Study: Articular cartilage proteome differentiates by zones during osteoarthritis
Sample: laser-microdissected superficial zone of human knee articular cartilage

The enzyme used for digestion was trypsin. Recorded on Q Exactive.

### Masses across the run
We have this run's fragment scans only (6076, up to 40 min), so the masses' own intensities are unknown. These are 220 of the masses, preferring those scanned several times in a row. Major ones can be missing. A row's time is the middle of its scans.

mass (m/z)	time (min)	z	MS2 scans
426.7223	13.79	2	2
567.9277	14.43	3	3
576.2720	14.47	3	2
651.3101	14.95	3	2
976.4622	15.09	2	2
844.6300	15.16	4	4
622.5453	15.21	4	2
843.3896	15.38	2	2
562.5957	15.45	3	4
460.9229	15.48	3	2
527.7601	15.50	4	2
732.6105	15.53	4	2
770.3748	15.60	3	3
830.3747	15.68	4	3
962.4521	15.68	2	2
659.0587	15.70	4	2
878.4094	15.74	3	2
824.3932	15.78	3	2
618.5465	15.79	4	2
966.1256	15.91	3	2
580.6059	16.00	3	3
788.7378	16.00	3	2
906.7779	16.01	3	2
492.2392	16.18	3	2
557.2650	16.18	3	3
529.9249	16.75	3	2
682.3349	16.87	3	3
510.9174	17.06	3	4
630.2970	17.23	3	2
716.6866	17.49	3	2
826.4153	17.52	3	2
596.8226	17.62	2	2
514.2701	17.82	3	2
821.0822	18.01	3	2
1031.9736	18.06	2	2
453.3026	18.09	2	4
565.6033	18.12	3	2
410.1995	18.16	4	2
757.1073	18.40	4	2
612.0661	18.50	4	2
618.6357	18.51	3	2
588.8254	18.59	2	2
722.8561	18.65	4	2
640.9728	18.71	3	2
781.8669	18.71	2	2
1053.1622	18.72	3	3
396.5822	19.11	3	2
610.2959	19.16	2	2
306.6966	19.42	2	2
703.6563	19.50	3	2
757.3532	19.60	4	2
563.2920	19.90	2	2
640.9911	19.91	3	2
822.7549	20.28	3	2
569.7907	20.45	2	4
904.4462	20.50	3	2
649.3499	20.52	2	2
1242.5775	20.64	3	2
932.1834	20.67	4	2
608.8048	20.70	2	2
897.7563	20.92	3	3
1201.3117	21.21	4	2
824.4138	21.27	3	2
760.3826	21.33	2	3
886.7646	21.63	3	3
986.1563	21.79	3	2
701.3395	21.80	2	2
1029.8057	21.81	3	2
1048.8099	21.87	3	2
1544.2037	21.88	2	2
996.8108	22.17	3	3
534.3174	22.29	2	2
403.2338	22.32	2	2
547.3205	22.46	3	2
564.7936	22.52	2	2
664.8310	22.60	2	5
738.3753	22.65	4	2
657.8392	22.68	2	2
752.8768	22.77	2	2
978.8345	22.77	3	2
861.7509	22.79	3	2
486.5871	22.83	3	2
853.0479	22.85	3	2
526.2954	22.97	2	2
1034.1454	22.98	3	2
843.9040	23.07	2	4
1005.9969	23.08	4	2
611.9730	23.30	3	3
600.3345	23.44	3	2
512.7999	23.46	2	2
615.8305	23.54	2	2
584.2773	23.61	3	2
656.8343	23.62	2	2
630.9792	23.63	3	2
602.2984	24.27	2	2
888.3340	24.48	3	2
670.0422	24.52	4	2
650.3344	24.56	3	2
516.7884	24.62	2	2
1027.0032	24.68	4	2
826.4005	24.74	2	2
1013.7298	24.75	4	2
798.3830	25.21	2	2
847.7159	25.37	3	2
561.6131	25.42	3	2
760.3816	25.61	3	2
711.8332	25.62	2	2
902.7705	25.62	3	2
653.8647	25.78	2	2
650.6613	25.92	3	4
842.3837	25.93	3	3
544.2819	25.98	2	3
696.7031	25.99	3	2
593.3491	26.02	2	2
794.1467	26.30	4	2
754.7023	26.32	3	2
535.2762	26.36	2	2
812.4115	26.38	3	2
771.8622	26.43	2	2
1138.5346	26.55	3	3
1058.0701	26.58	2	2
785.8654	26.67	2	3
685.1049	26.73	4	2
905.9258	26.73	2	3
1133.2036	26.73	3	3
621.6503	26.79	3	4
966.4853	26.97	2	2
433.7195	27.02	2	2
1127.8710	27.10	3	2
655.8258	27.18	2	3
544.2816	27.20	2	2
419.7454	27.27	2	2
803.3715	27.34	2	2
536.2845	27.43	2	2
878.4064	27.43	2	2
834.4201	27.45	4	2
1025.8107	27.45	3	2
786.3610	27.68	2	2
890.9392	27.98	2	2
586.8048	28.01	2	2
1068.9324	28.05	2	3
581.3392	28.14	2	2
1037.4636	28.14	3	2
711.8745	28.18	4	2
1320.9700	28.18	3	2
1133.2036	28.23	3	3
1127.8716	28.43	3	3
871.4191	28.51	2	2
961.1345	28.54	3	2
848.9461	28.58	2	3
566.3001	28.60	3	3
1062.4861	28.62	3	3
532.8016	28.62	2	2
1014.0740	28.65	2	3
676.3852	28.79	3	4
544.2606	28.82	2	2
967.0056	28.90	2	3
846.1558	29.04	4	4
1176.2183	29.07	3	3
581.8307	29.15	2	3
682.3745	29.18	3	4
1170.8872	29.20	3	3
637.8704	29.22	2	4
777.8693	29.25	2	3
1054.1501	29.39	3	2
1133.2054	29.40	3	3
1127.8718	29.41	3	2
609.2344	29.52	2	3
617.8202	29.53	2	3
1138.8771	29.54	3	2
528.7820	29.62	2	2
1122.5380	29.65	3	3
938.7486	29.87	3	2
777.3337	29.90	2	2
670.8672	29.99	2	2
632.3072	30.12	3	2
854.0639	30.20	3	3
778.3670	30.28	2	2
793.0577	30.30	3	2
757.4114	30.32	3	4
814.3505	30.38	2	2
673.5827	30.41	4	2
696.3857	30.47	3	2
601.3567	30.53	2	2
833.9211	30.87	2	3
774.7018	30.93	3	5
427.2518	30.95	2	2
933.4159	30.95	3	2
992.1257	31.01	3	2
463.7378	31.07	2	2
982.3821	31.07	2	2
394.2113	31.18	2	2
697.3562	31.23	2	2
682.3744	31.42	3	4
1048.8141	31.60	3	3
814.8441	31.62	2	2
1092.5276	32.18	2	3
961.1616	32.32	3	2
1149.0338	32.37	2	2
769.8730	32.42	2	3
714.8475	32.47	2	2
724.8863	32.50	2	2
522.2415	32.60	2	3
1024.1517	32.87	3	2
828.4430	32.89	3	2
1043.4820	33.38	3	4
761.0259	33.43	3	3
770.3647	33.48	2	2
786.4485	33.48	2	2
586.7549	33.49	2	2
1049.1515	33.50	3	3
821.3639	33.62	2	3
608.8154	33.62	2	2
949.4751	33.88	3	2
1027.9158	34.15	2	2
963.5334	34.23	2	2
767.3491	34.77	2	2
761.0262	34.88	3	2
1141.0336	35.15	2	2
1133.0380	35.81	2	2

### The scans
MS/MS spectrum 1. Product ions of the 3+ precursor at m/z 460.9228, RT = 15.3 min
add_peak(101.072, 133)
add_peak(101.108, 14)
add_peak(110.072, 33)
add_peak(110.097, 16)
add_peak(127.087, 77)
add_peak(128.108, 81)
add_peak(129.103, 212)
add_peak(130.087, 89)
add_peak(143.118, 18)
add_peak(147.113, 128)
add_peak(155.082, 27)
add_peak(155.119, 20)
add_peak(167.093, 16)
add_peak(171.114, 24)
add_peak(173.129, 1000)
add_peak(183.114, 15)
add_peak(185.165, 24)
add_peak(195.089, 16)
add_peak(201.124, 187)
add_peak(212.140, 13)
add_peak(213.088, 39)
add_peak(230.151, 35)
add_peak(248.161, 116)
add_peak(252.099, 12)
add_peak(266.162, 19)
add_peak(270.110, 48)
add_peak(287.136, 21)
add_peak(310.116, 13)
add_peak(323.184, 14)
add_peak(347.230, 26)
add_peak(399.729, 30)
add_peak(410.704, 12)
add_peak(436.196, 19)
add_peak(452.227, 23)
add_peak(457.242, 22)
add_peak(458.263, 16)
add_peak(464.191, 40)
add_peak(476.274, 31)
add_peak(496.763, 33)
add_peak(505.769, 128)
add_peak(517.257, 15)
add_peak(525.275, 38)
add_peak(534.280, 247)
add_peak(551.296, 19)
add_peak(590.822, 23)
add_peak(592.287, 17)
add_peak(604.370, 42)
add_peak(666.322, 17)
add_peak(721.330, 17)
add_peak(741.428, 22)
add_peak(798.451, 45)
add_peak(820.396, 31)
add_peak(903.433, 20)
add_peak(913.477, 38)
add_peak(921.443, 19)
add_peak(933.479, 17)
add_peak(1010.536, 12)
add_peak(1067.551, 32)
Labelled peaks:
147.113,y1 +K
248.161,y2 +T
347.230,y3 +V
476.274,y4 +E
604.370,y5 +K
741.428,y6 +H
798.451,y7 +G
399.729,y7^2+
913.477,y8 +D
457.242,y8^2+
1010.536,y9 +P
505.769,y9^2+
1067.551,y10 +G
534.280,y10^2+
590.822,y11^2+ +I
201.124,b2 +TV
129.103,y1-H2O
130.087,y1-NH3
230.151,y2-H2O
458.263,y4-H2O
496.763,y9-H2O^2+
525.275,y10-H2O^2+
183.114,b2-H2O
173.129,a2
127.087,int GP-CO
143.118,int IG-CO
155.082,int GP
167.093,int GH-CO
171.114,int IG
195.089,int GH
213.088,int PD
266.162,int HK
270.110,int GPD
310.116,int DGH
323.184,int GHK
452.227,int GHKE
101.108,Imm-K
110.072,Imm-H
Rank 1: TVIGPDGHKEVTK
Estimated probability: 0.99
Other contenders: -
Source protein: Fibrinogen alpha chain (FGA, P02671)

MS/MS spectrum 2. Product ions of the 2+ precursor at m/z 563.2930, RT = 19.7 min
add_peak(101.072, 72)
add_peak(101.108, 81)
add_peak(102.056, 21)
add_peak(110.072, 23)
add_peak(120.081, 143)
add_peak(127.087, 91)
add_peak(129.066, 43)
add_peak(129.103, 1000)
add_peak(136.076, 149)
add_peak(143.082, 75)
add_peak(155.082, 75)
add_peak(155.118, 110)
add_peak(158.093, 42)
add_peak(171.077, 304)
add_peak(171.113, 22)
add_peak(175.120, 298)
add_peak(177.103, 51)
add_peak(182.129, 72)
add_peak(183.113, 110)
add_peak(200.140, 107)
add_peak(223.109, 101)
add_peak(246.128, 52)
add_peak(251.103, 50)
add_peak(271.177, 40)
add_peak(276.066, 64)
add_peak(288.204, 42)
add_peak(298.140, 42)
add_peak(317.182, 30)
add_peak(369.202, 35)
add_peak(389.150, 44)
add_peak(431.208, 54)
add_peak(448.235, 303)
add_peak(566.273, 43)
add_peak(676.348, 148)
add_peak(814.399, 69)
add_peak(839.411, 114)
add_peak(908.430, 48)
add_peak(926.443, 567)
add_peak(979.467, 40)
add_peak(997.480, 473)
Labelled peaks:
175.120,y1 +R
288.204,y2 +I
448.235,y3 +C(+57.02)
676.348,y5 +LD
839.411,y6 +Y
926.443,y7 +S
997.480,y8 +A
200.140,b2 +KA
158.093,y1-NH3
271.177,y2-NH3
431.208,y3-NH3
908.430,y7-H2O
979.467,y8-H2O
182.129,b2-H2O
183.113,b2-NH3
101.108,a1
223.109,int SY-CO
251.103,int SY
276.066,int DC(+57.02)
389.150,int LDC(+57.02)
136.076,Imm-Y
Rank 1: KASYLDC(+57.02)IR
Estimated probability: 0.99
Other contenders: -
Source protein: Serotransferrin (TF, P02787)

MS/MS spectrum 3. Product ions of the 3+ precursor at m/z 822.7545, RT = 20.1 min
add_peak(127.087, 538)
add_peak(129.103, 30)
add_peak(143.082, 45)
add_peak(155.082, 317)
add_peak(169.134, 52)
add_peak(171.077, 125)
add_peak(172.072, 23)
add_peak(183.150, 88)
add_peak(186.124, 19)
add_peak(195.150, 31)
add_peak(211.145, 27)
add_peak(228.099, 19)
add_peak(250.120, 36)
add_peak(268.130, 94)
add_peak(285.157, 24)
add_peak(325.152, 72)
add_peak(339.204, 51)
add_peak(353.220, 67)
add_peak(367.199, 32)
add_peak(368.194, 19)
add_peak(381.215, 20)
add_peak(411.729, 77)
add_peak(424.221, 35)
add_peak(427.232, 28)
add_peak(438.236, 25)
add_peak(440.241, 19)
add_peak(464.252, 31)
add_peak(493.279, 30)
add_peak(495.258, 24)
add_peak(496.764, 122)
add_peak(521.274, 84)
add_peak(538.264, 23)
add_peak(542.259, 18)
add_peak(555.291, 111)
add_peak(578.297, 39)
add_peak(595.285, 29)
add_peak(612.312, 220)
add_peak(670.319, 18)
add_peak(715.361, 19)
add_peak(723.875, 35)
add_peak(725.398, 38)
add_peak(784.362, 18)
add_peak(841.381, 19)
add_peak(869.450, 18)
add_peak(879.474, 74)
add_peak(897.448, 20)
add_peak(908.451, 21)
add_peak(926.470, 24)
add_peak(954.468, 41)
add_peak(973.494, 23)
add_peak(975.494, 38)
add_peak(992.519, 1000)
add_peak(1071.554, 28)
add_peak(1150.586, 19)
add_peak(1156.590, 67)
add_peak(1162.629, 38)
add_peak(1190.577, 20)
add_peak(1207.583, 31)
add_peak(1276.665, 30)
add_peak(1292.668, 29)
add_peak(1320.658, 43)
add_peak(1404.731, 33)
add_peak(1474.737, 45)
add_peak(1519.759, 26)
Labelled peaks:
555.291,y5
612.312,y6 +G
725.398,y7 +I
411.729,y8^2+ +P
879.474,y9 +G
440.241,y9^2+
992.519,y10 +P(+15.99)
496.764,y10^2+
1162.629,y12 +GI
1276.665,y13 +N
1404.731,y15 +GA
1519.759,y16 +D
973.494,y21^2+
1071.554,y23^2+ +PV
1156.590,y25^2+ +P(+15.99)G
155.082,b2 +GP
268.130,b3 +P(+15.99)
325.152,b4 +G
521.274,b6 +PV
578.297,b7 +G
1190.577,b14
1474.737,b17 +NGI
538.264,y5-NH3
595.285,y6-NH3
975.494,y10-NH3
250.120,b3-H2O
127.087,a2
493.279,a6
143.082,int P(+15.99)G-CO
171.077,int P(+15.99)G
172.072,int NG
183.150,int PI-CO
186.124,int GK
211.145,int PI
285.157,int NGI
367.199,int P(+15.99)GPV
381.215,int IP(+15.99)GP
424.221,int P(+15.99)GPVG
438.236,int PVGPS
464.252,int PP(+15.99)GPV
495.258,int PVGPSG
542.259,int PSGKDG
Rank 1: GPP(+15.99)GPVGPSGKDGANGIP(+15.99)GPIGP(+15.99)P(+15.99)GPR
Estimated probability: 0.35
Other contenders: GPP(+15.99)GPVGPSGKDGANGIP(+15.99)GPIGPP(+15.99)GP(+15.99)R (0.35)
Source protein: Collagen alpha-1(II) chain (COL2A1, P02458), if the peptide is right

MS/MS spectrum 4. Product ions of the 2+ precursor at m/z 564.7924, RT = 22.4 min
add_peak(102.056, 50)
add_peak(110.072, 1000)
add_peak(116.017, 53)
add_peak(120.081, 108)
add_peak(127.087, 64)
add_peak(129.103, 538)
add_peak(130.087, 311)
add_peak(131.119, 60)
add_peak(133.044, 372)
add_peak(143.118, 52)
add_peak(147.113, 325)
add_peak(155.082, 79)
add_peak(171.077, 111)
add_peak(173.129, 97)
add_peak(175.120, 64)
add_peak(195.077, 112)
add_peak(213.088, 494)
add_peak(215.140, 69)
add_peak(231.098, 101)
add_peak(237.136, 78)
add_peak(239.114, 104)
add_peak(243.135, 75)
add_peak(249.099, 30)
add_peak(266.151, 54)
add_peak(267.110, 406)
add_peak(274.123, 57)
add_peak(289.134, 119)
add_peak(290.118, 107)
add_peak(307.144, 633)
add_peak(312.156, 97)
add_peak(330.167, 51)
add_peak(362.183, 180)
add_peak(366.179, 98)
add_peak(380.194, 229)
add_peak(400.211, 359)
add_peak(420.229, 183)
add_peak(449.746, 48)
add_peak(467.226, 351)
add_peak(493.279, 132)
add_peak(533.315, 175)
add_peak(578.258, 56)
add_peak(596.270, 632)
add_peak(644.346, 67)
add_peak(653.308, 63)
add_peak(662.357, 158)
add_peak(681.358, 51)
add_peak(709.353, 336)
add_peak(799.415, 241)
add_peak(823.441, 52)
Labelled peaks:
147.113,y1 +K
307.144,y2 +C(+57.02)
420.229,y3 +L
533.315,y4 +I
662.357,y5 +E
799.415,y6 +H
400.211,y6^2+
449.746,y7^2+ +V
231.098,b2 +(+42.01)-ST
330.167,b3 +V
467.226,b4 +H
596.270,b5 +E
709.353,b6 +I
129.103,y1-H2O
130.087,y1-NH3
289.134,y2-H2O
290.118,y2-NH3
644.346,y5-H2O
213.088,b2-H2O
312.156,b3-H2O
578.258,b5-H2O
102.056,a1
681.358,a6
215.140,int EI-CO
237.136,int VH
239.114,int HE-CO
243.135,int EI
249.099,int HE-H2O
267.110,int HE
274.123,int LC(+57.02)
362.183,int HEI-H2O
366.179,int VHE
380.194,int HEI
493.279,int HEIL
110.072,Imm-H
133.044,Imm-C(cam)
Rank 1: (+42.01)-STVHEILC(+57.02)K
Estimated probability: 0.99
Other contenders: -
Source protein: Annexin A2 (ANXA2, P07355) (or a close relative)

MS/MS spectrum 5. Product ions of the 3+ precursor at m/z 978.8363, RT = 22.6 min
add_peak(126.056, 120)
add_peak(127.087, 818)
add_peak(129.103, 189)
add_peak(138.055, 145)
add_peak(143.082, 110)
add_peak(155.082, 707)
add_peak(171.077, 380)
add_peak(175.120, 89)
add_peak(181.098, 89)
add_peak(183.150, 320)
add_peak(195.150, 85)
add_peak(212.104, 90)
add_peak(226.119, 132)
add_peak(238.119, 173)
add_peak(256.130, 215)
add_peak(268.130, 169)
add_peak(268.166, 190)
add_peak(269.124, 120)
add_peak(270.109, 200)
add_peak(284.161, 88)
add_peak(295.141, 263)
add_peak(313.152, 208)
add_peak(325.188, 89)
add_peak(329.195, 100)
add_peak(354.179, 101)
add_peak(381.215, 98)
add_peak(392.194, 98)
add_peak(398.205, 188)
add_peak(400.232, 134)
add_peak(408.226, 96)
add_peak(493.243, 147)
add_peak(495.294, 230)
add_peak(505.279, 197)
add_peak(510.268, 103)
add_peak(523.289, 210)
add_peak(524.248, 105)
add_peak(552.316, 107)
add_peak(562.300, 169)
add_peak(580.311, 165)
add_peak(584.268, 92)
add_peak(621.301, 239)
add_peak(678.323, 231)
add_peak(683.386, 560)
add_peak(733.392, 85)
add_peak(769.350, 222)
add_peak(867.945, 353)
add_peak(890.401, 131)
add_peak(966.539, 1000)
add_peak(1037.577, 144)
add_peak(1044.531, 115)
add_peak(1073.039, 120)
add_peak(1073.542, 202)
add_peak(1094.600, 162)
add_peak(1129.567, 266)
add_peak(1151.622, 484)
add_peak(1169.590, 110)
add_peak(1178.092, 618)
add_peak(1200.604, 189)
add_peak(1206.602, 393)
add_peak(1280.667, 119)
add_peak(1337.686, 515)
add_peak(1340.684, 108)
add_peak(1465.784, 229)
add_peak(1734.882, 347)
Labelled peaks:
175.120,y1 +R
329.195,y3 +GP
400.232,y4 +A
683.386,y7 +P(+15.99)GI
966.539,y10 +P(+15.99)GL
1037.577,y11 +A
1094.600,y12 +G
1151.622,y13 +G
1280.667,y14 +E
1337.686,y15 +G
1465.784,y16 +K
733.392,y16^2+
1734.882,y19 +PGD
867.945,y19^2+
1044.531,y23^2+
1073.039,y24^2+ +G
1129.567,y25^2+ +P(+15.99)
1178.092,y26^2+ +P
1206.602,y27^2+ +G
155.082,b2 +GP
256.130,b3 +T
313.152,b4 +G
523.289,b6 +PI
580.311,b7 +G
1200.604,b14
238.119,b3-H2O
295.141,b4-H2O
392.194,b5-H2O
505.279,b6-H2O
562.300,b7-H2O
127.087,a2
495.294,a6
552.316,a7
143.082,int P(+15.99)G-CO
171.077,int P(+15.99)G
226.119,int QP
268.130,int GPP(+15.99)
268.166,int GPI
270.109,int PGD
284.161,int P(+15.99)GL
325.188,int GPIG
354.179,int PAGQ
381.215,int IGPP(+15.99)
398.205,int PGDK
493.243,int PP(+15.99)GPAG
524.248,int P(+15.99)GPAGQ
584.268,int PGDKGE
1073.542,y24^2+ isotope
Rank 1: GPTGPIGPP(+15.99)GPAGQPGDKGEGGAP(+15.99)GLP(+15.99)GIAGPR
Estimated probability: 0.75
Other contenders: -
Source protein: Collagen alpha-1(III) chain (COL3A1, P02461), if the peptide is right

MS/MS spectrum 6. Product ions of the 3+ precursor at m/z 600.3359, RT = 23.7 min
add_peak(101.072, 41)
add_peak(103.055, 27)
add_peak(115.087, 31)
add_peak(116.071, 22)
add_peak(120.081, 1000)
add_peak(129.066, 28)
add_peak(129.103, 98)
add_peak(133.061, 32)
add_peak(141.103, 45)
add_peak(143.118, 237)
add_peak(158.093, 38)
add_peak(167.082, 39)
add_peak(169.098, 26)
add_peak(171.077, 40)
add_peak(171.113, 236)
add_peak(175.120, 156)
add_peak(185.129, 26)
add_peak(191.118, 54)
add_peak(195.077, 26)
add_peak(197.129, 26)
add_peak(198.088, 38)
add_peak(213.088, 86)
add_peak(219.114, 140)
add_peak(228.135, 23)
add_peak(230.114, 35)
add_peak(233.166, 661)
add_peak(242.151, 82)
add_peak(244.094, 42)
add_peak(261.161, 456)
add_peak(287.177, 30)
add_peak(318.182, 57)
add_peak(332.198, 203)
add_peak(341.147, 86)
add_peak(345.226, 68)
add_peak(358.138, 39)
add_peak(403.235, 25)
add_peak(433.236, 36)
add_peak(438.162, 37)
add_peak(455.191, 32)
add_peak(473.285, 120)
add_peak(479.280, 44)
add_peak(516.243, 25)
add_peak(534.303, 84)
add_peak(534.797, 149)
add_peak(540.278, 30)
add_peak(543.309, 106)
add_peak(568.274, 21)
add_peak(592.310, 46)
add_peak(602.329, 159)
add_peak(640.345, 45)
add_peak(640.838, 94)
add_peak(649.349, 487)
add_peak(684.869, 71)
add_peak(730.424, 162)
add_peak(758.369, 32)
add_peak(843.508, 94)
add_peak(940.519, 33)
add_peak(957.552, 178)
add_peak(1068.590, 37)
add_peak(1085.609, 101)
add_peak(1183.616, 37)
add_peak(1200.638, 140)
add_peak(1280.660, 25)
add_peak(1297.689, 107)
Labelled peaks:
175.120,y1 +R
345.226,y3 +GL
473.285,y4 +Q
602.329,y5 +E
730.424,y6 +K
843.508,y7 +L
957.552,y8 +N
479.280,y8^2+
1085.609,y9 +Q
543.309,y9^2+
1200.638,y10 +N(+0.98)
1297.689,y11 +P
649.349,y11^2+
684.869,y12^2+ +A
261.161,b2 +LF
332.198,b3 +A
158.093,y1-NH3
940.519,y8-NH3
1068.590,y9-NH3
534.303,y9-H2O^2+
534.797,y9-NH3^2+
1183.616,y10-NH3
592.310,y10-NH3^2+
1280.660,y11-NH3
640.345,y11-H2O^2+
640.838,y11-NH3^2+
233.166,a2
141.103,int AP-CO
143.118,int AV-CO
169.098,int AP
171.113,int AV
191.118,int FA-CO
213.088,int PN(+0.98)
219.114,int FA
228.135,int NL
242.151,int AVA
244.094,int N(+0.98)Q
318.182,int FAV
341.147,int PN(+0.98)Q
358.138,int N(+0.98)QN
455.191,int PN(+0.98)QN
568.274,int PN(+0.98)QNL
101.072,Imm-Q
120.081,Imm-F
Rank 1: LFAVAPN(+0.98)QNLKEQGLR
Estimated probability: 0.99
Other contenders: -
Source protein: Collagen alpha-2(VI) chain (COL6A2, P12110)

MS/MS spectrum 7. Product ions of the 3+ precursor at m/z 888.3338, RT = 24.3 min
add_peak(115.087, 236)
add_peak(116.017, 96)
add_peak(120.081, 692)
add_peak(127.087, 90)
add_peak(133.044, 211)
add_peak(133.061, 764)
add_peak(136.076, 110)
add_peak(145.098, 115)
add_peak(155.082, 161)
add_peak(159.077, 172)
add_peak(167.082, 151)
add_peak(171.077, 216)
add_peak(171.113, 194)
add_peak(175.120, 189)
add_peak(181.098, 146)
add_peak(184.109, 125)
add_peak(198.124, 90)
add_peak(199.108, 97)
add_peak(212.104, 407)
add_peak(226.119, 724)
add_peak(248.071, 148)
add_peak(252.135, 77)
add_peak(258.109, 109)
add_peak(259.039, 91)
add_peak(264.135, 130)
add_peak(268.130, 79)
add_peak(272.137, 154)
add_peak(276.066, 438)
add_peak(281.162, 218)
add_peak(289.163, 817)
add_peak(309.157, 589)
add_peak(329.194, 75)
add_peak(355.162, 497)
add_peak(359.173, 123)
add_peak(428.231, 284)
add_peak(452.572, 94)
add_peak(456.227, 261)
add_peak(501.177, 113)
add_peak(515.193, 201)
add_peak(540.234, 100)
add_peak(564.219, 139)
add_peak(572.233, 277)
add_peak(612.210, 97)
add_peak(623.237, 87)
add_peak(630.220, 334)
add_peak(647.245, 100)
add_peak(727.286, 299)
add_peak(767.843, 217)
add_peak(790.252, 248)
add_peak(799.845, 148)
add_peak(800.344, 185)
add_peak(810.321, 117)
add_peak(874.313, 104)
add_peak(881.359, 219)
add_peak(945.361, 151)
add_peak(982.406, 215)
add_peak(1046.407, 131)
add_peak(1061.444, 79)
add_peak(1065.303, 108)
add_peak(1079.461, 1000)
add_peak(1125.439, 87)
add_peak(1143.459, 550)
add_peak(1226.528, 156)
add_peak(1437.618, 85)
Labelled peaks:
175.120,y1 +R
289.163,y2 +N
564.219,y4 +C(+57.02)D
727.286,y5 +Y
874.313,y6 +M(+15.99)
945.361,y7 +A
1046.407,y8 +T
1143.459,y9 +P
572.233,y9^2+
799.845,y13^2+
276.066,b2 +DC(+57.02)
501.177,b4 +PQ
630.220,b5 +E
790.252,b6 +C(+57.02)
1065.303,b8 +DC(+57.02)
272.137,y2-NH3
810.321,y6-CH4SO
881.359,y7-CH4SO
982.406,y8-CH4SO
515.193,y8-NH3^2+
1079.461,y9-CH4SO
1125.439,y9-H2O
540.234,y9-CH4SO^2+
1226.528,y10-CH4SO
1437.618,y12-CH4SO
767.843,y13-CH4SO^2+
612.210,b5-H2O
248.071,a2
309.157,int PPN
355.162,int PQE
359.173,int PNF
456.227,int PPNF
120.081,Imm-F
133.044,Imm-C(cam)
136.076,Imm-Y
800.344,y13^2+ isotope
Rank 1: DC(+57.02)PQEC(+57.02)DC(+57.02)PPNFPTAM(+15.99)YC(+57.02)DNR
Estimated probability: 0.99
Other contenders: -
Source protein: Fibromodulin (FMOD, Q06828)

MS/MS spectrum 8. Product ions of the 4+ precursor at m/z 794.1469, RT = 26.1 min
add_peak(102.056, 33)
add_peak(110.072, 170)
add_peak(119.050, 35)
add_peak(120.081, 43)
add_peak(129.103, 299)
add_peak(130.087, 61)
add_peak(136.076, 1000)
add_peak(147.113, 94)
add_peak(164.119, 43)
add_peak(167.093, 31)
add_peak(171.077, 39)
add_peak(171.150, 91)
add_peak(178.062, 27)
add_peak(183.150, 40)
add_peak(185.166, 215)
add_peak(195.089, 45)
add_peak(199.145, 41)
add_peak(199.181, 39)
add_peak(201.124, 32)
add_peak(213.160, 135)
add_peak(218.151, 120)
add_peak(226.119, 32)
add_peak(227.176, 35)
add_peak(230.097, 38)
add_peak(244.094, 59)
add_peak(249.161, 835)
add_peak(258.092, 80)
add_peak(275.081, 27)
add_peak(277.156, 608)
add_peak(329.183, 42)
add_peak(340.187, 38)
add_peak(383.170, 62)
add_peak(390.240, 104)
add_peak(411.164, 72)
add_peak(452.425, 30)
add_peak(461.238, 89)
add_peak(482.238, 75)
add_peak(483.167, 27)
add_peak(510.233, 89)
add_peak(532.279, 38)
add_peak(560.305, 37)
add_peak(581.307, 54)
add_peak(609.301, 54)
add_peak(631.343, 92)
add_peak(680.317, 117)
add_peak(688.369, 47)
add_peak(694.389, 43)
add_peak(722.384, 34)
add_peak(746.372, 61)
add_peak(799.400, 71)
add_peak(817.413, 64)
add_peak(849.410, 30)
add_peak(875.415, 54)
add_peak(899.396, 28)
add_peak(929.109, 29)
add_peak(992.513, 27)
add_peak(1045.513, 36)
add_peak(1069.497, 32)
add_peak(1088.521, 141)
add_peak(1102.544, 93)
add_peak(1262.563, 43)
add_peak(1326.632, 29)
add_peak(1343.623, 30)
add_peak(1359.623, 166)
Labelled peaks:
147.113,y1 +K
218.151,y2 +A
461.238,y4 +NE
560.305,y5 +V
631.343,y6 +A
746.372,y7 +D
875.415,y8 +E
1045.513,y10 +GL
1102.544,y11 +G
1262.563,y12 +C(+57.02)
1359.623,y13 +P
680.317,y13^2+
1088.521,y20^2+
277.156,b2 +YL
390.240,b3 +I
129.103,y1-H2O
130.087,y1-NH3
201.124,y2-NH3
329.183,y3-H2O
249.161,a2
167.093,int GH-CO
171.150,int VV-CO
185.166,int IV-CO
195.089,int GH
199.145,int VV
199.181,int LI-CO
213.160,int IV
227.176,int LI
230.097,int PC(+57.02)-CO
244.094,int NE
258.092,int PC(+57.02)
275.081,int C(+57.02)GG
340.187,int PLE
411.164,int TDGH
688.369,int PLEGYK
102.056,Imm-E
110.072,Imm-H
136.076,Imm-Y
Rank 1: YLIVVTDGHPLEGYKEPC(+57.02)GGLEDAVNEAK
Estimated probability: 0.99
Other contenders: -
Source protein: Collagen alpha-1(VI) chain (COL6A1, P12109)

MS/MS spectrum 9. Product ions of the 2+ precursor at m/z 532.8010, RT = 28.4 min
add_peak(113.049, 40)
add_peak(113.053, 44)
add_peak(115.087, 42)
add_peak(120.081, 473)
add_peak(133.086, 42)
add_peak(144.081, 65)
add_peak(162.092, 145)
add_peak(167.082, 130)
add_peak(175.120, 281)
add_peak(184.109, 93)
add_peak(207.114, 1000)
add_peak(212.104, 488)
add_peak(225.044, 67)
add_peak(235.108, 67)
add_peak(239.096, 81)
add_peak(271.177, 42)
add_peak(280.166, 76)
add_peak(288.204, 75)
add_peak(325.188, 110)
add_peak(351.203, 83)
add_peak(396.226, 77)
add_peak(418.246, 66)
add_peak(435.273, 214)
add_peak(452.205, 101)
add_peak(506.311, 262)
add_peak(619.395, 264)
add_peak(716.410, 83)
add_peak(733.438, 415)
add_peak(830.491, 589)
Labelled peaks:
175.120,y1 +R
288.204,y2 +I
435.273,y3 +F
506.311,y4 +A
619.395,y5 +L
733.438,y6 +N
830.491,y7 +P
235.108,b2 +SF
271.177,y2-NH3
418.246,y3-NH3
716.410,y6-NH3
207.114,a2
184.109,int PN-CO
212.104,int PN
325.188,int PNL
396.226,int PNLA
120.081,Imm-F
Rank 1: SFPNLAFIR
Estimated probability: 0.99
Other contenders: -
Source protein: Prolargin (PRELP, P51888)

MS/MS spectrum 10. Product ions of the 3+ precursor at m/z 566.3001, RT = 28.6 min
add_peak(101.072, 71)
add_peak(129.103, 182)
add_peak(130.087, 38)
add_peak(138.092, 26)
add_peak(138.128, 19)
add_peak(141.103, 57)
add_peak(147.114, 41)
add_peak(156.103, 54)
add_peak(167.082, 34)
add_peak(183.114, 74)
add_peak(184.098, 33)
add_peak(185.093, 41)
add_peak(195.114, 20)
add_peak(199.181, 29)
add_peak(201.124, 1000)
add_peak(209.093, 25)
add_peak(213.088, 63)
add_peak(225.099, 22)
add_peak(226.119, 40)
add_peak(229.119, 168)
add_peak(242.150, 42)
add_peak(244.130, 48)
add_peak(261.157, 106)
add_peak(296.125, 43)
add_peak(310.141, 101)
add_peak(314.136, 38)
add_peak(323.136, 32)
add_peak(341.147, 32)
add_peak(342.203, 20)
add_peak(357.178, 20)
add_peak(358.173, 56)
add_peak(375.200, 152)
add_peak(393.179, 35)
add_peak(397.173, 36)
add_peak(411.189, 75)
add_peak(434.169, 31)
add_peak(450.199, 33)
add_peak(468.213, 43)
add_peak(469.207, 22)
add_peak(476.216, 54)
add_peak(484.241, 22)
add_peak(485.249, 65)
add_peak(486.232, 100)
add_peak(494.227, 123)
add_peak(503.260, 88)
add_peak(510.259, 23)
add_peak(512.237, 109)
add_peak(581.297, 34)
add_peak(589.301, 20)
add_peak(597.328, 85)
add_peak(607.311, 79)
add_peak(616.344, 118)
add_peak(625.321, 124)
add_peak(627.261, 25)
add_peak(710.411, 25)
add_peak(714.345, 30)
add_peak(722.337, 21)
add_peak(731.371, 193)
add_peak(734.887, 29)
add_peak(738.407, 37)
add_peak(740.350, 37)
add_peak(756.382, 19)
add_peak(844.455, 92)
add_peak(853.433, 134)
Labelled peaks:
147.114,y1 +K
261.157,y2 +N
375.200,y3 +N
503.260,y4 +Q
616.344,y5 +L
731.371,y6 +D
844.455,y7 +L
734.887,y13^2+
229.119,b2 +DL
740.350,b7
853.433,b8 +L
129.103,y1-H2O
130.087,y1-NH3
244.130,y2-NH3
358.173,y3-NH3
485.249,y4-H2O
486.232,y4-NH3
714.345,y6-NH3
722.337,b7-H2O
201.124,a2
185.093,int PD-CO
195.114,int PP
213.088,int PD
242.150,int LQ
296.125,int PDT-H2O
310.141,int PPD
314.136,int PDT
342.203,int LLD
357.178,int DLQ
411.189,int PPDT
512.237,int PPDTT
625.321,int PPDTTL
101.072,Imm-Q
Rank 1: DLPPDTTLLDLQNNK
Estimated probability: 0.99
Other contenders: -
Source protein: Decorin (DCN, P07585)

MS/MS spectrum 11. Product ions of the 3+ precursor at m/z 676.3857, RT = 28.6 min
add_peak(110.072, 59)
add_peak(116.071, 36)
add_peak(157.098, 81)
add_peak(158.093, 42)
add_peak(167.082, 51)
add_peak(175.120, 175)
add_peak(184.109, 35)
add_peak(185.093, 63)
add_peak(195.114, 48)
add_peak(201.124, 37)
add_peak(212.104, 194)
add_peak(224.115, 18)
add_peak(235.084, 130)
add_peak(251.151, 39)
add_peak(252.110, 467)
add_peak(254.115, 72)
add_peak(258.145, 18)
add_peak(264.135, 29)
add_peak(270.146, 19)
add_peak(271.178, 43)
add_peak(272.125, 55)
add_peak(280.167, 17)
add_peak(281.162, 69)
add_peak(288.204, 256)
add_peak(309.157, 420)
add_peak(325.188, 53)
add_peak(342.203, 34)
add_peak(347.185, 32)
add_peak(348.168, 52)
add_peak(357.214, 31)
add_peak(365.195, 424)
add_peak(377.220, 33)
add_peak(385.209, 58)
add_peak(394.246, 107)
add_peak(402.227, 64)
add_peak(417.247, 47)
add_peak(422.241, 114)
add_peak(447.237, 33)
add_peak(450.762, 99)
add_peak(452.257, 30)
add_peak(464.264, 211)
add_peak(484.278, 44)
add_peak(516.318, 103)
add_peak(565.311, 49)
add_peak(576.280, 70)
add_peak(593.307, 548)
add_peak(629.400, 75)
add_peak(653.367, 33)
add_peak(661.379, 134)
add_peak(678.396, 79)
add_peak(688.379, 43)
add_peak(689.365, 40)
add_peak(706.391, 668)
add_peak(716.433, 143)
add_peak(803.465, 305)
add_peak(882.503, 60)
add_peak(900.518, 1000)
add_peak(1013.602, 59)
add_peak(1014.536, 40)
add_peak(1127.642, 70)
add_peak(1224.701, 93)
Labelled peaks:
175.120,y1 +R
288.204,y2 +L
417.247,y3 +E
516.318,y4 +V
629.400,y5 +L
716.433,y6 +S
803.465,y7 +S
900.518,y8 +P
450.762,y8^2+
1013.602,y9 +L
1224.701,y11 +PN
661.379,y12^2+ +P
252.110,b2 +NH
365.195,b3 +L
464.264,b4 +V
593.307,b5 +E
706.391,b6 +I
402.227,b7^2+ +P
1014.536,b9 +PN
158.093,y1-NH3
271.178,y2-NH3
882.503,y8-H2O
235.084,b2-NH3
347.185,b3-H2O
348.168,b3-NH3
447.237,b4-NH3
576.280,b5-NH3
688.379,b6-H2O
689.365,b6-NH3
224.115,a2
565.311,a5
678.396,a6
157.098,int PS-CO
167.082,int PS-H2O
184.109,int PN-CO
185.093,int PS
195.114,int PP
201.124,int SL
212.104,int PN
251.151,int HL
254.115,int PSS-H2O
272.125,int PSS
309.157,int PPN
325.188,int PNL
342.203,int LVE
385.209,int LPSS
422.241,int IPPN
484.278,int PSSLV
110.072,Imm-H
Rank 1: NHLVEIPPNLPSSLVELR
Estimated probability: 0.99
Other contenders: -
Source protein: Biglycan (BGN, P21810)

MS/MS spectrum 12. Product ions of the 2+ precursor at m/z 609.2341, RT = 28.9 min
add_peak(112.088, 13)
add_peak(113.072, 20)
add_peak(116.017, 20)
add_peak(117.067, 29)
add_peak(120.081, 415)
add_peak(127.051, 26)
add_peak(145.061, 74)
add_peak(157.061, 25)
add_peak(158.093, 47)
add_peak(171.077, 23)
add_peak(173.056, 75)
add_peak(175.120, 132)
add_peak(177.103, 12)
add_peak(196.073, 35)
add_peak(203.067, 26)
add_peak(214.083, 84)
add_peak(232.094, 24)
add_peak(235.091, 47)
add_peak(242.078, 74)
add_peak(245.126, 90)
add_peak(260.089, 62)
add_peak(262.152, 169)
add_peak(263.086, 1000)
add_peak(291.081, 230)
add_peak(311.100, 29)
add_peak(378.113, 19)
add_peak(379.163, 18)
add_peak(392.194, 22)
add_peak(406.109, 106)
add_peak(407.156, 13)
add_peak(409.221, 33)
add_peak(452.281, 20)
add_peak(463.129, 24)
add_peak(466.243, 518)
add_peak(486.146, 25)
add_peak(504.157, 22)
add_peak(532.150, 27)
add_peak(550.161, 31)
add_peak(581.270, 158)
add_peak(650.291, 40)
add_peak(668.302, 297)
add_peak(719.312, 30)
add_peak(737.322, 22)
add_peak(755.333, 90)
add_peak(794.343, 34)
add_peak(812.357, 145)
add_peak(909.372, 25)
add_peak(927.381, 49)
Labelled peaks:
175.120,y1 +R
262.152,y2 +S
409.221,y3 +F
466.243,y4 +G
581.270,y5 +D
668.302,y6 +S
755.333,y7 +S
812.357,y8 +G
927.381,y9 +D
291.081,b2 +C(+39.99)F
406.109,b3 +D
463.129,b4 +G
550.161,b5 +S
158.093,y1-NH3
245.126,y2-NH3
392.194,y3-NH3
650.291,y6-H2O
737.322,y7-H2O
794.343,y8-H2O
909.372,y9-H2O
532.150,b5-H2O
116.017,a1
263.086,a2
378.113,a3
117.067,int GS-CO
127.051,int GS-H2O
145.061,int GS
173.056,int DG
203.067,int SD
214.083,int GSS-H2O
232.094,int GSS
242.078,int DGS-H2O
260.089,int DGS
407.156,int FDGS
112.088,Imm-R-NH3
120.081,Imm-F
Rank 1: C(+39.99)FDGSSDGFSR
Estimated probability: 0.75
Other contenders: -
Source protein: Cartilage intermediate layer protein 2 (CILP2, Q8IUL8), if the peptide is right

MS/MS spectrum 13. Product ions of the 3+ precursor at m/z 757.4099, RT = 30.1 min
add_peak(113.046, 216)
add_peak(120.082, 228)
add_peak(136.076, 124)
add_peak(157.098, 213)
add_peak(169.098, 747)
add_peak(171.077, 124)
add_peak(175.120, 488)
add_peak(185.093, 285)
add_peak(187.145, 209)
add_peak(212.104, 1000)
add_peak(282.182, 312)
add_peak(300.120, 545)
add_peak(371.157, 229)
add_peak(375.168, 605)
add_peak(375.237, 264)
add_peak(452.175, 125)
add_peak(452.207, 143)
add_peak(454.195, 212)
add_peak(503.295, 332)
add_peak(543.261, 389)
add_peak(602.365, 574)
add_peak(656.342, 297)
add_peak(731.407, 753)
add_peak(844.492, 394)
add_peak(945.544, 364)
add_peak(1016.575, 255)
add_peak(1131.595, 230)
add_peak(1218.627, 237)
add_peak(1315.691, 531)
Labelled peaks:
175.120,y1 +R
375.237,y3 +SL
503.295,y4 +Q
602.365,y5 +V
731.407,y6 +E
844.492,y7 +L
945.544,y8 +T
1016.575,y9 +A
1131.595,y10 +D
1218.627,y11 +S
1315.691,y12 +P
169.098,b2-H2O
282.182,b3-H2O
656.342,b6-H2O
157.098,int PS-CO
185.093,int PS
212.104,int PN
300.120,int PSD
371.157,int PSDA
375.168,int PNY
543.261,int PNYPA
136.076,Imm-Y
Rank 1: VSLPNYPAIPSDATLEVQSLR
Estimated probability: 0.99
Other contenders: -
Source protein: Aggrecan core protein (ACAN, P16112)

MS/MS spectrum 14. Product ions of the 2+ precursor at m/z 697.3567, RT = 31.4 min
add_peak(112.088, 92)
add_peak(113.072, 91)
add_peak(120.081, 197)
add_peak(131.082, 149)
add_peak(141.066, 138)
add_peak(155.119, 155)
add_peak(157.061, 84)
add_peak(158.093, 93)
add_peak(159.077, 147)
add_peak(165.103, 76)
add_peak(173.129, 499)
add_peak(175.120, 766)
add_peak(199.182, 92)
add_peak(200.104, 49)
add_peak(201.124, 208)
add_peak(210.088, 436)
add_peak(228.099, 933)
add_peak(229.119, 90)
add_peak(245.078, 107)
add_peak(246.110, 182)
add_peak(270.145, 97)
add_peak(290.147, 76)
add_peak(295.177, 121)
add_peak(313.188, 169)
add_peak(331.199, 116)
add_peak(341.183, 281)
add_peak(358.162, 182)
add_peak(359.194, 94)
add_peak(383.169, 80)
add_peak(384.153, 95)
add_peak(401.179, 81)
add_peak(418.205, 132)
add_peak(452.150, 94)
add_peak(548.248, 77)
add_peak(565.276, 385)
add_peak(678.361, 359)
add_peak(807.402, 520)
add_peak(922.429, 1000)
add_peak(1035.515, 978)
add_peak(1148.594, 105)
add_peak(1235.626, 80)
Labelled peaks:
175.120,y1 +R
290.147,y2 +D
418.205,y3 +Q
565.276,y4 +F
678.361,y5 +L
807.402,y6 +E
922.429,y7 +D
1035.515,y8 +I
1148.594,y9 +I
1235.626,y10 +S
159.077,b2 +AS
246.110,b3 +S
359.194,b4 +I
158.093,y1-NH3
401.179,y3-NH3
548.248,y4-NH3
141.066,b2-H2O
228.099,b3-H2O
341.183,b4-H2O
131.082,a2
331.199,a4
173.129,int SI-CO
201.124,int SI
229.119,int ID
245.078,int DE
358.162,int IDE
112.088,Imm-R-NH3
120.081,Imm-F
Rank 1: ASSIIDELFQDR
Estimated probability: 0.99
Other contenders: -
Source protein: Clusterin (CLU, P10909)

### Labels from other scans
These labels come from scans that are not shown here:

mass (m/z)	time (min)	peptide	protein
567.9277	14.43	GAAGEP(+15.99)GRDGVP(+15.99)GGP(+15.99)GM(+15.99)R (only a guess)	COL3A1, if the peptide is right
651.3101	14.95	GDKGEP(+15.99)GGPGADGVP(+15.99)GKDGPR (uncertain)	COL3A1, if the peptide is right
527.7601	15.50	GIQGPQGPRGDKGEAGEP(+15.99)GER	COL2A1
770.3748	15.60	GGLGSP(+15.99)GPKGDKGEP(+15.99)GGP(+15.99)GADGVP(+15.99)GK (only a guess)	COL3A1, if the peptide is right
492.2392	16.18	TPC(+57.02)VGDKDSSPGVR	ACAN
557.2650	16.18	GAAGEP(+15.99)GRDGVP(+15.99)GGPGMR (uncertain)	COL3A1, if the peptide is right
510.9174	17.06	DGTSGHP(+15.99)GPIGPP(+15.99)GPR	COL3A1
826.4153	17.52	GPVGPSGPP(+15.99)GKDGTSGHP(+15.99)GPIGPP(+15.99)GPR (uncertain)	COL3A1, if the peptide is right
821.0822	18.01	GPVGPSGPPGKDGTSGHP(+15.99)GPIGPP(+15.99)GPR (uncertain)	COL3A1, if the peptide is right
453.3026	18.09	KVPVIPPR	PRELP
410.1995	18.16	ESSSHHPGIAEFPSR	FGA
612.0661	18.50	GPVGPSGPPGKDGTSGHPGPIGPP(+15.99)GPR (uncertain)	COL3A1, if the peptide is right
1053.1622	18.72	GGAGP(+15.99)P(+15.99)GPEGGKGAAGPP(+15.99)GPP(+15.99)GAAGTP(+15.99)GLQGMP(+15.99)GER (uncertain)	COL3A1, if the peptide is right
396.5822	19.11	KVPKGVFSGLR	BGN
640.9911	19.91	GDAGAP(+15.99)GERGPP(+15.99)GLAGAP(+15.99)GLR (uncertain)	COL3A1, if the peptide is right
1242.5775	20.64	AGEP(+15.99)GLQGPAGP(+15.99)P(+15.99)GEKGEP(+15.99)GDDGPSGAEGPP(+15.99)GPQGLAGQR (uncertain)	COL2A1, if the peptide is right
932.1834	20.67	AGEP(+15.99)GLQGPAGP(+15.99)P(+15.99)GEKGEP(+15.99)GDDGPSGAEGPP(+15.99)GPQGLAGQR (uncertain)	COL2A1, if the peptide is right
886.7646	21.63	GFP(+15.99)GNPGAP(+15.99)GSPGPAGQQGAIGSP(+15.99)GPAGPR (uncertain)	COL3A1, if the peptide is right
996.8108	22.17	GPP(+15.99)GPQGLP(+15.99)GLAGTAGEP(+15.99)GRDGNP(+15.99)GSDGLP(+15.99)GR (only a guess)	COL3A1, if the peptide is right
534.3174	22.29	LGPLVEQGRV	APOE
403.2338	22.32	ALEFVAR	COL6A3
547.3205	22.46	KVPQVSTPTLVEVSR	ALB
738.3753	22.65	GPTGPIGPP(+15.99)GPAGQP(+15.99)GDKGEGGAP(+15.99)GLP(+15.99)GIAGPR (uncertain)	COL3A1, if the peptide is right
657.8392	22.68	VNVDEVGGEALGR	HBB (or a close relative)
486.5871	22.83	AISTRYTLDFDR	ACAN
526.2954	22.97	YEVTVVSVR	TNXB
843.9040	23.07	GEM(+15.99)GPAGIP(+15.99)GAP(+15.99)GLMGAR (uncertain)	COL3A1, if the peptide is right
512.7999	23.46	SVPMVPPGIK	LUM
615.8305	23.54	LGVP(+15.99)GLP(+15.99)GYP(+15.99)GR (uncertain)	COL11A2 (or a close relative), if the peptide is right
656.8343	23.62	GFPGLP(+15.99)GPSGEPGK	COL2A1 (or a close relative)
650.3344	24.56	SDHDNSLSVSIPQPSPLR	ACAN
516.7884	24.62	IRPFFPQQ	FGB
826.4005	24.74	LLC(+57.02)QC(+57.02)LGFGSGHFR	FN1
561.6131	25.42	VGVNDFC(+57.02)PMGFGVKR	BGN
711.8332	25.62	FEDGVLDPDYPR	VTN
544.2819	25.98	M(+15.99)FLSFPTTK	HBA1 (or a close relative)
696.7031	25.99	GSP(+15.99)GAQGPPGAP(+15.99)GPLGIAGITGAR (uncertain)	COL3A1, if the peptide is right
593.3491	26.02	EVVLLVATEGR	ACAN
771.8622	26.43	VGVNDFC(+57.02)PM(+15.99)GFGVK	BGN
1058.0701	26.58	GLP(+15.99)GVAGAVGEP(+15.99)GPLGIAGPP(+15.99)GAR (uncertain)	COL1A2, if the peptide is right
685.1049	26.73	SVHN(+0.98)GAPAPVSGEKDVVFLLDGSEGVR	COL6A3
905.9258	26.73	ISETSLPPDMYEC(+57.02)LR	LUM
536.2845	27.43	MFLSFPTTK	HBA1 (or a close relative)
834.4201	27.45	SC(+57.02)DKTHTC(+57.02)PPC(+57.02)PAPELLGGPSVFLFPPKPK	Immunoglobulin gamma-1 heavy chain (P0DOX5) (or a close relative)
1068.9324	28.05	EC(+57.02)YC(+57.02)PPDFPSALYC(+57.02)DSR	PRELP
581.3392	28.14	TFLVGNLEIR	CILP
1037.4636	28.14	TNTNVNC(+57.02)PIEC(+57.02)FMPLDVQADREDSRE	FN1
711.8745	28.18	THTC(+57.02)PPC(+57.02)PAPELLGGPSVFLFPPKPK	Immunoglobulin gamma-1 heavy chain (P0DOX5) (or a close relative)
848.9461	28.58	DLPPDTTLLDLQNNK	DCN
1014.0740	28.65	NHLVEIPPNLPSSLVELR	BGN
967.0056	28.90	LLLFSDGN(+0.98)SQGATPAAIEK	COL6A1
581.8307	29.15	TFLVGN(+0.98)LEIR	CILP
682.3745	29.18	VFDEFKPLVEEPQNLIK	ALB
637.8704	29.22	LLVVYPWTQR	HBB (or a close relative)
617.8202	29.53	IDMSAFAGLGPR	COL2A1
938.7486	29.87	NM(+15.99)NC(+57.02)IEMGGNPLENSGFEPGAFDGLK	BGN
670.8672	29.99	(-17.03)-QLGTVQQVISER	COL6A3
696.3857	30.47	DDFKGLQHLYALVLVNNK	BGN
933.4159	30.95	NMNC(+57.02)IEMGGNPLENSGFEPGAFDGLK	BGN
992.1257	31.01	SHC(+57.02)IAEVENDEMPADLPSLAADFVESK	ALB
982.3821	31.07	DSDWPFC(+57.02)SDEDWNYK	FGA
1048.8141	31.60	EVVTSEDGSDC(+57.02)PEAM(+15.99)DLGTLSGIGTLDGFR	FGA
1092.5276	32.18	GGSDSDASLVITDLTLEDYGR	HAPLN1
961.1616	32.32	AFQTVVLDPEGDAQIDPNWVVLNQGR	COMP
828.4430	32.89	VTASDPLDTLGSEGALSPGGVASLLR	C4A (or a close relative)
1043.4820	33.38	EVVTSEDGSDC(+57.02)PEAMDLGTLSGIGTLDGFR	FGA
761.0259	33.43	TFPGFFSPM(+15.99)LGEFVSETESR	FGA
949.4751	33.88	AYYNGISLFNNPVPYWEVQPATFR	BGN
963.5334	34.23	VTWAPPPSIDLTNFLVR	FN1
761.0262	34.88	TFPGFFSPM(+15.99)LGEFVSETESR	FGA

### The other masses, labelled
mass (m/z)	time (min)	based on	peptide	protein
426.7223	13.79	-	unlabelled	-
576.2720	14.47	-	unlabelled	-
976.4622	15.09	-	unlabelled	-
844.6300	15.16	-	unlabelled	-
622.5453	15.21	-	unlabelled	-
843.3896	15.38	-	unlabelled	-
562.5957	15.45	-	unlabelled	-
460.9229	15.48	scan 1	TVIGPDGHKEVTK	FGA
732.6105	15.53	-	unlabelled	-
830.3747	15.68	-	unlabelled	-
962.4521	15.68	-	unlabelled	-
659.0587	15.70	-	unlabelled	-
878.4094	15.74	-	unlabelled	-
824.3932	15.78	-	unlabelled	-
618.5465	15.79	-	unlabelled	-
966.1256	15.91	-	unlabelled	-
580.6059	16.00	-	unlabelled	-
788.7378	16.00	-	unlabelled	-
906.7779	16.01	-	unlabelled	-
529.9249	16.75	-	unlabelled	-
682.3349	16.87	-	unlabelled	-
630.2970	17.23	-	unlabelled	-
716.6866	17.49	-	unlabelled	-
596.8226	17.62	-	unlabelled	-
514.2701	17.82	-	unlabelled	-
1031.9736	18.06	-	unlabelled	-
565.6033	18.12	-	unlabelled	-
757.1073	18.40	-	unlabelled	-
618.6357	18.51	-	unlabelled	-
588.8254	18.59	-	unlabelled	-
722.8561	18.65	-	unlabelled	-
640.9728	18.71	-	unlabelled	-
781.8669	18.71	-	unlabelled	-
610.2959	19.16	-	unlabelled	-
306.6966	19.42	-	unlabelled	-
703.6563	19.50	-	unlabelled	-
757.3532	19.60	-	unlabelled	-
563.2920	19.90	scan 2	KASYLDC(+57.02)IR	TF
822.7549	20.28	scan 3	GPP(+15.99)GPVGPSGKDGANGIP(+15.99)GPIGP(+15.99)P(+15.99)GPR (only a guess)	COL2A1, if the peptide is right
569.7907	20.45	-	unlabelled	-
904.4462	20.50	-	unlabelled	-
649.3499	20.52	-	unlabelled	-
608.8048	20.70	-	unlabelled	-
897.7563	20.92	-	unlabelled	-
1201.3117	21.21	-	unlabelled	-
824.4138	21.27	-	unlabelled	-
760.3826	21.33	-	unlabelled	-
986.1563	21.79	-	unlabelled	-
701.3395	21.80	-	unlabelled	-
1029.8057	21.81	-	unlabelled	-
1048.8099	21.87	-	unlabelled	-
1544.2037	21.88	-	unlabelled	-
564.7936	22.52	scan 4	(+42.01)-STVHEILC(+57.02)K	ANXA2 (or a close relative)
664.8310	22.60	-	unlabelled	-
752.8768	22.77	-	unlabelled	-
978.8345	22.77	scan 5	GPTGPIGPP(+15.99)GPAGQPGDKGEGGAP(+15.99)GLP(+15.99)GIAGPR (uncertain)	COL3A1, if the peptide is right
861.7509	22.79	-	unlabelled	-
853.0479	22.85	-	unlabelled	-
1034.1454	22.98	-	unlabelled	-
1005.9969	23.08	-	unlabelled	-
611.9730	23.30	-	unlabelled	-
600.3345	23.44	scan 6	LFAVAPN(+0.98)QNLKEQGLR	COL6A2
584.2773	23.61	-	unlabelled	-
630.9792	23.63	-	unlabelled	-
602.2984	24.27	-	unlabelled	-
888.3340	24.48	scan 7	DC(+57.02)PQEC(+57.02)DC(+57.02)PPNFPTAM(+15.99)YC(+57.02)DNR	FMOD
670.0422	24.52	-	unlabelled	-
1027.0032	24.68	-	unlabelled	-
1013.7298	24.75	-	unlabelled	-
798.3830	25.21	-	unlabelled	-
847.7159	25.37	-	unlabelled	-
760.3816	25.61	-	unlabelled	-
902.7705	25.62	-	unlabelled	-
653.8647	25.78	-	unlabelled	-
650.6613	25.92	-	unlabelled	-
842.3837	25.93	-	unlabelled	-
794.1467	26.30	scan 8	YLIVVTDGHPLEGYKEPC(+57.02)GGLEDAVNEAK	COL6A1
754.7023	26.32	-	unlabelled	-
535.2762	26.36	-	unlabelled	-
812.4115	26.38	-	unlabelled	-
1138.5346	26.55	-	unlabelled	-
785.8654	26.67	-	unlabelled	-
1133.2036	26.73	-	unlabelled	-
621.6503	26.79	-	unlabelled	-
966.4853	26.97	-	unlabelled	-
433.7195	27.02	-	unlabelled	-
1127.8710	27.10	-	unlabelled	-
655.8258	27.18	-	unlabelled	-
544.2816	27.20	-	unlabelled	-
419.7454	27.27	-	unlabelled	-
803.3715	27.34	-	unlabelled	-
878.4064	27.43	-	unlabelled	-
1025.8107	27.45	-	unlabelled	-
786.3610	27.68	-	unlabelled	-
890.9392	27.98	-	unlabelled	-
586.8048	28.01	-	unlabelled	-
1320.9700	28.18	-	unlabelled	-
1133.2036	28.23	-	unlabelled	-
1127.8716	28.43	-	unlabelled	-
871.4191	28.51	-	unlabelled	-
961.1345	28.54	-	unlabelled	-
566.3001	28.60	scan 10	DLPPDTTLLDLQNNK	DCN
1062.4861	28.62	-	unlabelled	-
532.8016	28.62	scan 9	SFPNLAFIR	PRELP
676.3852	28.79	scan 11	NHLVEIPPNLPSSLVELR	BGN
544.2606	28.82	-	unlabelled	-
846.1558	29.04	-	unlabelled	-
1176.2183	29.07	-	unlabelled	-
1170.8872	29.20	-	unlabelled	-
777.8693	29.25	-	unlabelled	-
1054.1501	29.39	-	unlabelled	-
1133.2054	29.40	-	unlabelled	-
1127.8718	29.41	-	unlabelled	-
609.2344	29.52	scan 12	C(+39.99)FDGSSDGFSR (uncertain)	CILP2, if the peptide is right
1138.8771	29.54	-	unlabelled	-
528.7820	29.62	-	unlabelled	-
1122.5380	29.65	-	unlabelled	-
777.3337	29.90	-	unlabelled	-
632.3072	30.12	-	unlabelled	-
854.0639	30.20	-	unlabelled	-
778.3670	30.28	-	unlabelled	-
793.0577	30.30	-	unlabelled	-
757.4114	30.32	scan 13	VSLPNYPAIPSDATLEVQSLR	ACAN
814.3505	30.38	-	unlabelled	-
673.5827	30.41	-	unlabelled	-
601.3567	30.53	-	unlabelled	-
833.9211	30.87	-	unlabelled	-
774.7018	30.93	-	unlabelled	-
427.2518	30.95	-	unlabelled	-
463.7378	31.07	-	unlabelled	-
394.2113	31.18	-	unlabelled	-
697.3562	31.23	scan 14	ASSIIDELFQDR	CLU
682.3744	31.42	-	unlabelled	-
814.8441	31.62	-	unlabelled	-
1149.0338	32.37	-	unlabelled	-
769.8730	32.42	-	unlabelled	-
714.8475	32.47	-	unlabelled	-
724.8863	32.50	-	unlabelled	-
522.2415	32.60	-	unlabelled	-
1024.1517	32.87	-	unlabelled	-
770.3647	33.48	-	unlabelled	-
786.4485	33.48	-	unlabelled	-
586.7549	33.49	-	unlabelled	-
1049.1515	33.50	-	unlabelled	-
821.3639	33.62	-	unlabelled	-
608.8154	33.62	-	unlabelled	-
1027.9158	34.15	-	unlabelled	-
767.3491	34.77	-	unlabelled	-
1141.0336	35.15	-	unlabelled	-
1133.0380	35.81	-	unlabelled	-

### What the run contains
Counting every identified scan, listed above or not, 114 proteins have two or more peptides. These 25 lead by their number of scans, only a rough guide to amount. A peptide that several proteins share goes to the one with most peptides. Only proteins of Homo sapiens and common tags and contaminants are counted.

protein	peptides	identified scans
Collagen alpha-1(II) chain (COL2A1, P02458)	61	144
Fibronectin (FN1, P02751)	75	127
Collagen alpha-1(III) chain (COL3A1, P02461)	44	126
Collagen alpha-3(VI) chain (COL6A3, P12111)	70	107
Fibrinogen alpha chain (FGA, P02671)	43	96
Albumin (ALB, P02768)	48	85
Aggrecan core protein (ACAN, P16112)	38	71
Cartilage oligomeric matrix protein (COMP, P49747)	30	61
Biglycan (BGN, P21810)	25	58
Fibrinogen beta chain (FGB, P02675)	35	57
Cartilage intermediate layer protein 1 (CILP, O75339)	27	54
Collagen alpha-1(I) chain (COL1A1, P02452)	26	47
Decorin (DCN, P07585)	22	41
Collagen alpha-1(XII) chain (COL12A1, Q99715)	36	38
Cartilage intermediate layer protein 2 (CILP2, Q8IUL8)	23	38
Tenascin (TNC, P24821)	30	37
Collagen alpha-2(VI) chain (COL6A2, P12110)	20	34
Fibrinogen gamma chain (FGG, P02679)	19	33
Collagen alpha-1(VI) chain (COL6A1, P12109)	18	33
Prolargin (PRELP, P51888)	16	30
Tenascin-X (TNXB, P22105)	29	29
Vimentin (VIM, P08670)	22	26
Apolipoprotein E (APOE, P02649)	18	25
Serotransferrin (TF, P02787)	20	23
Fibrillin-1 (FBN1, P35555)	21	22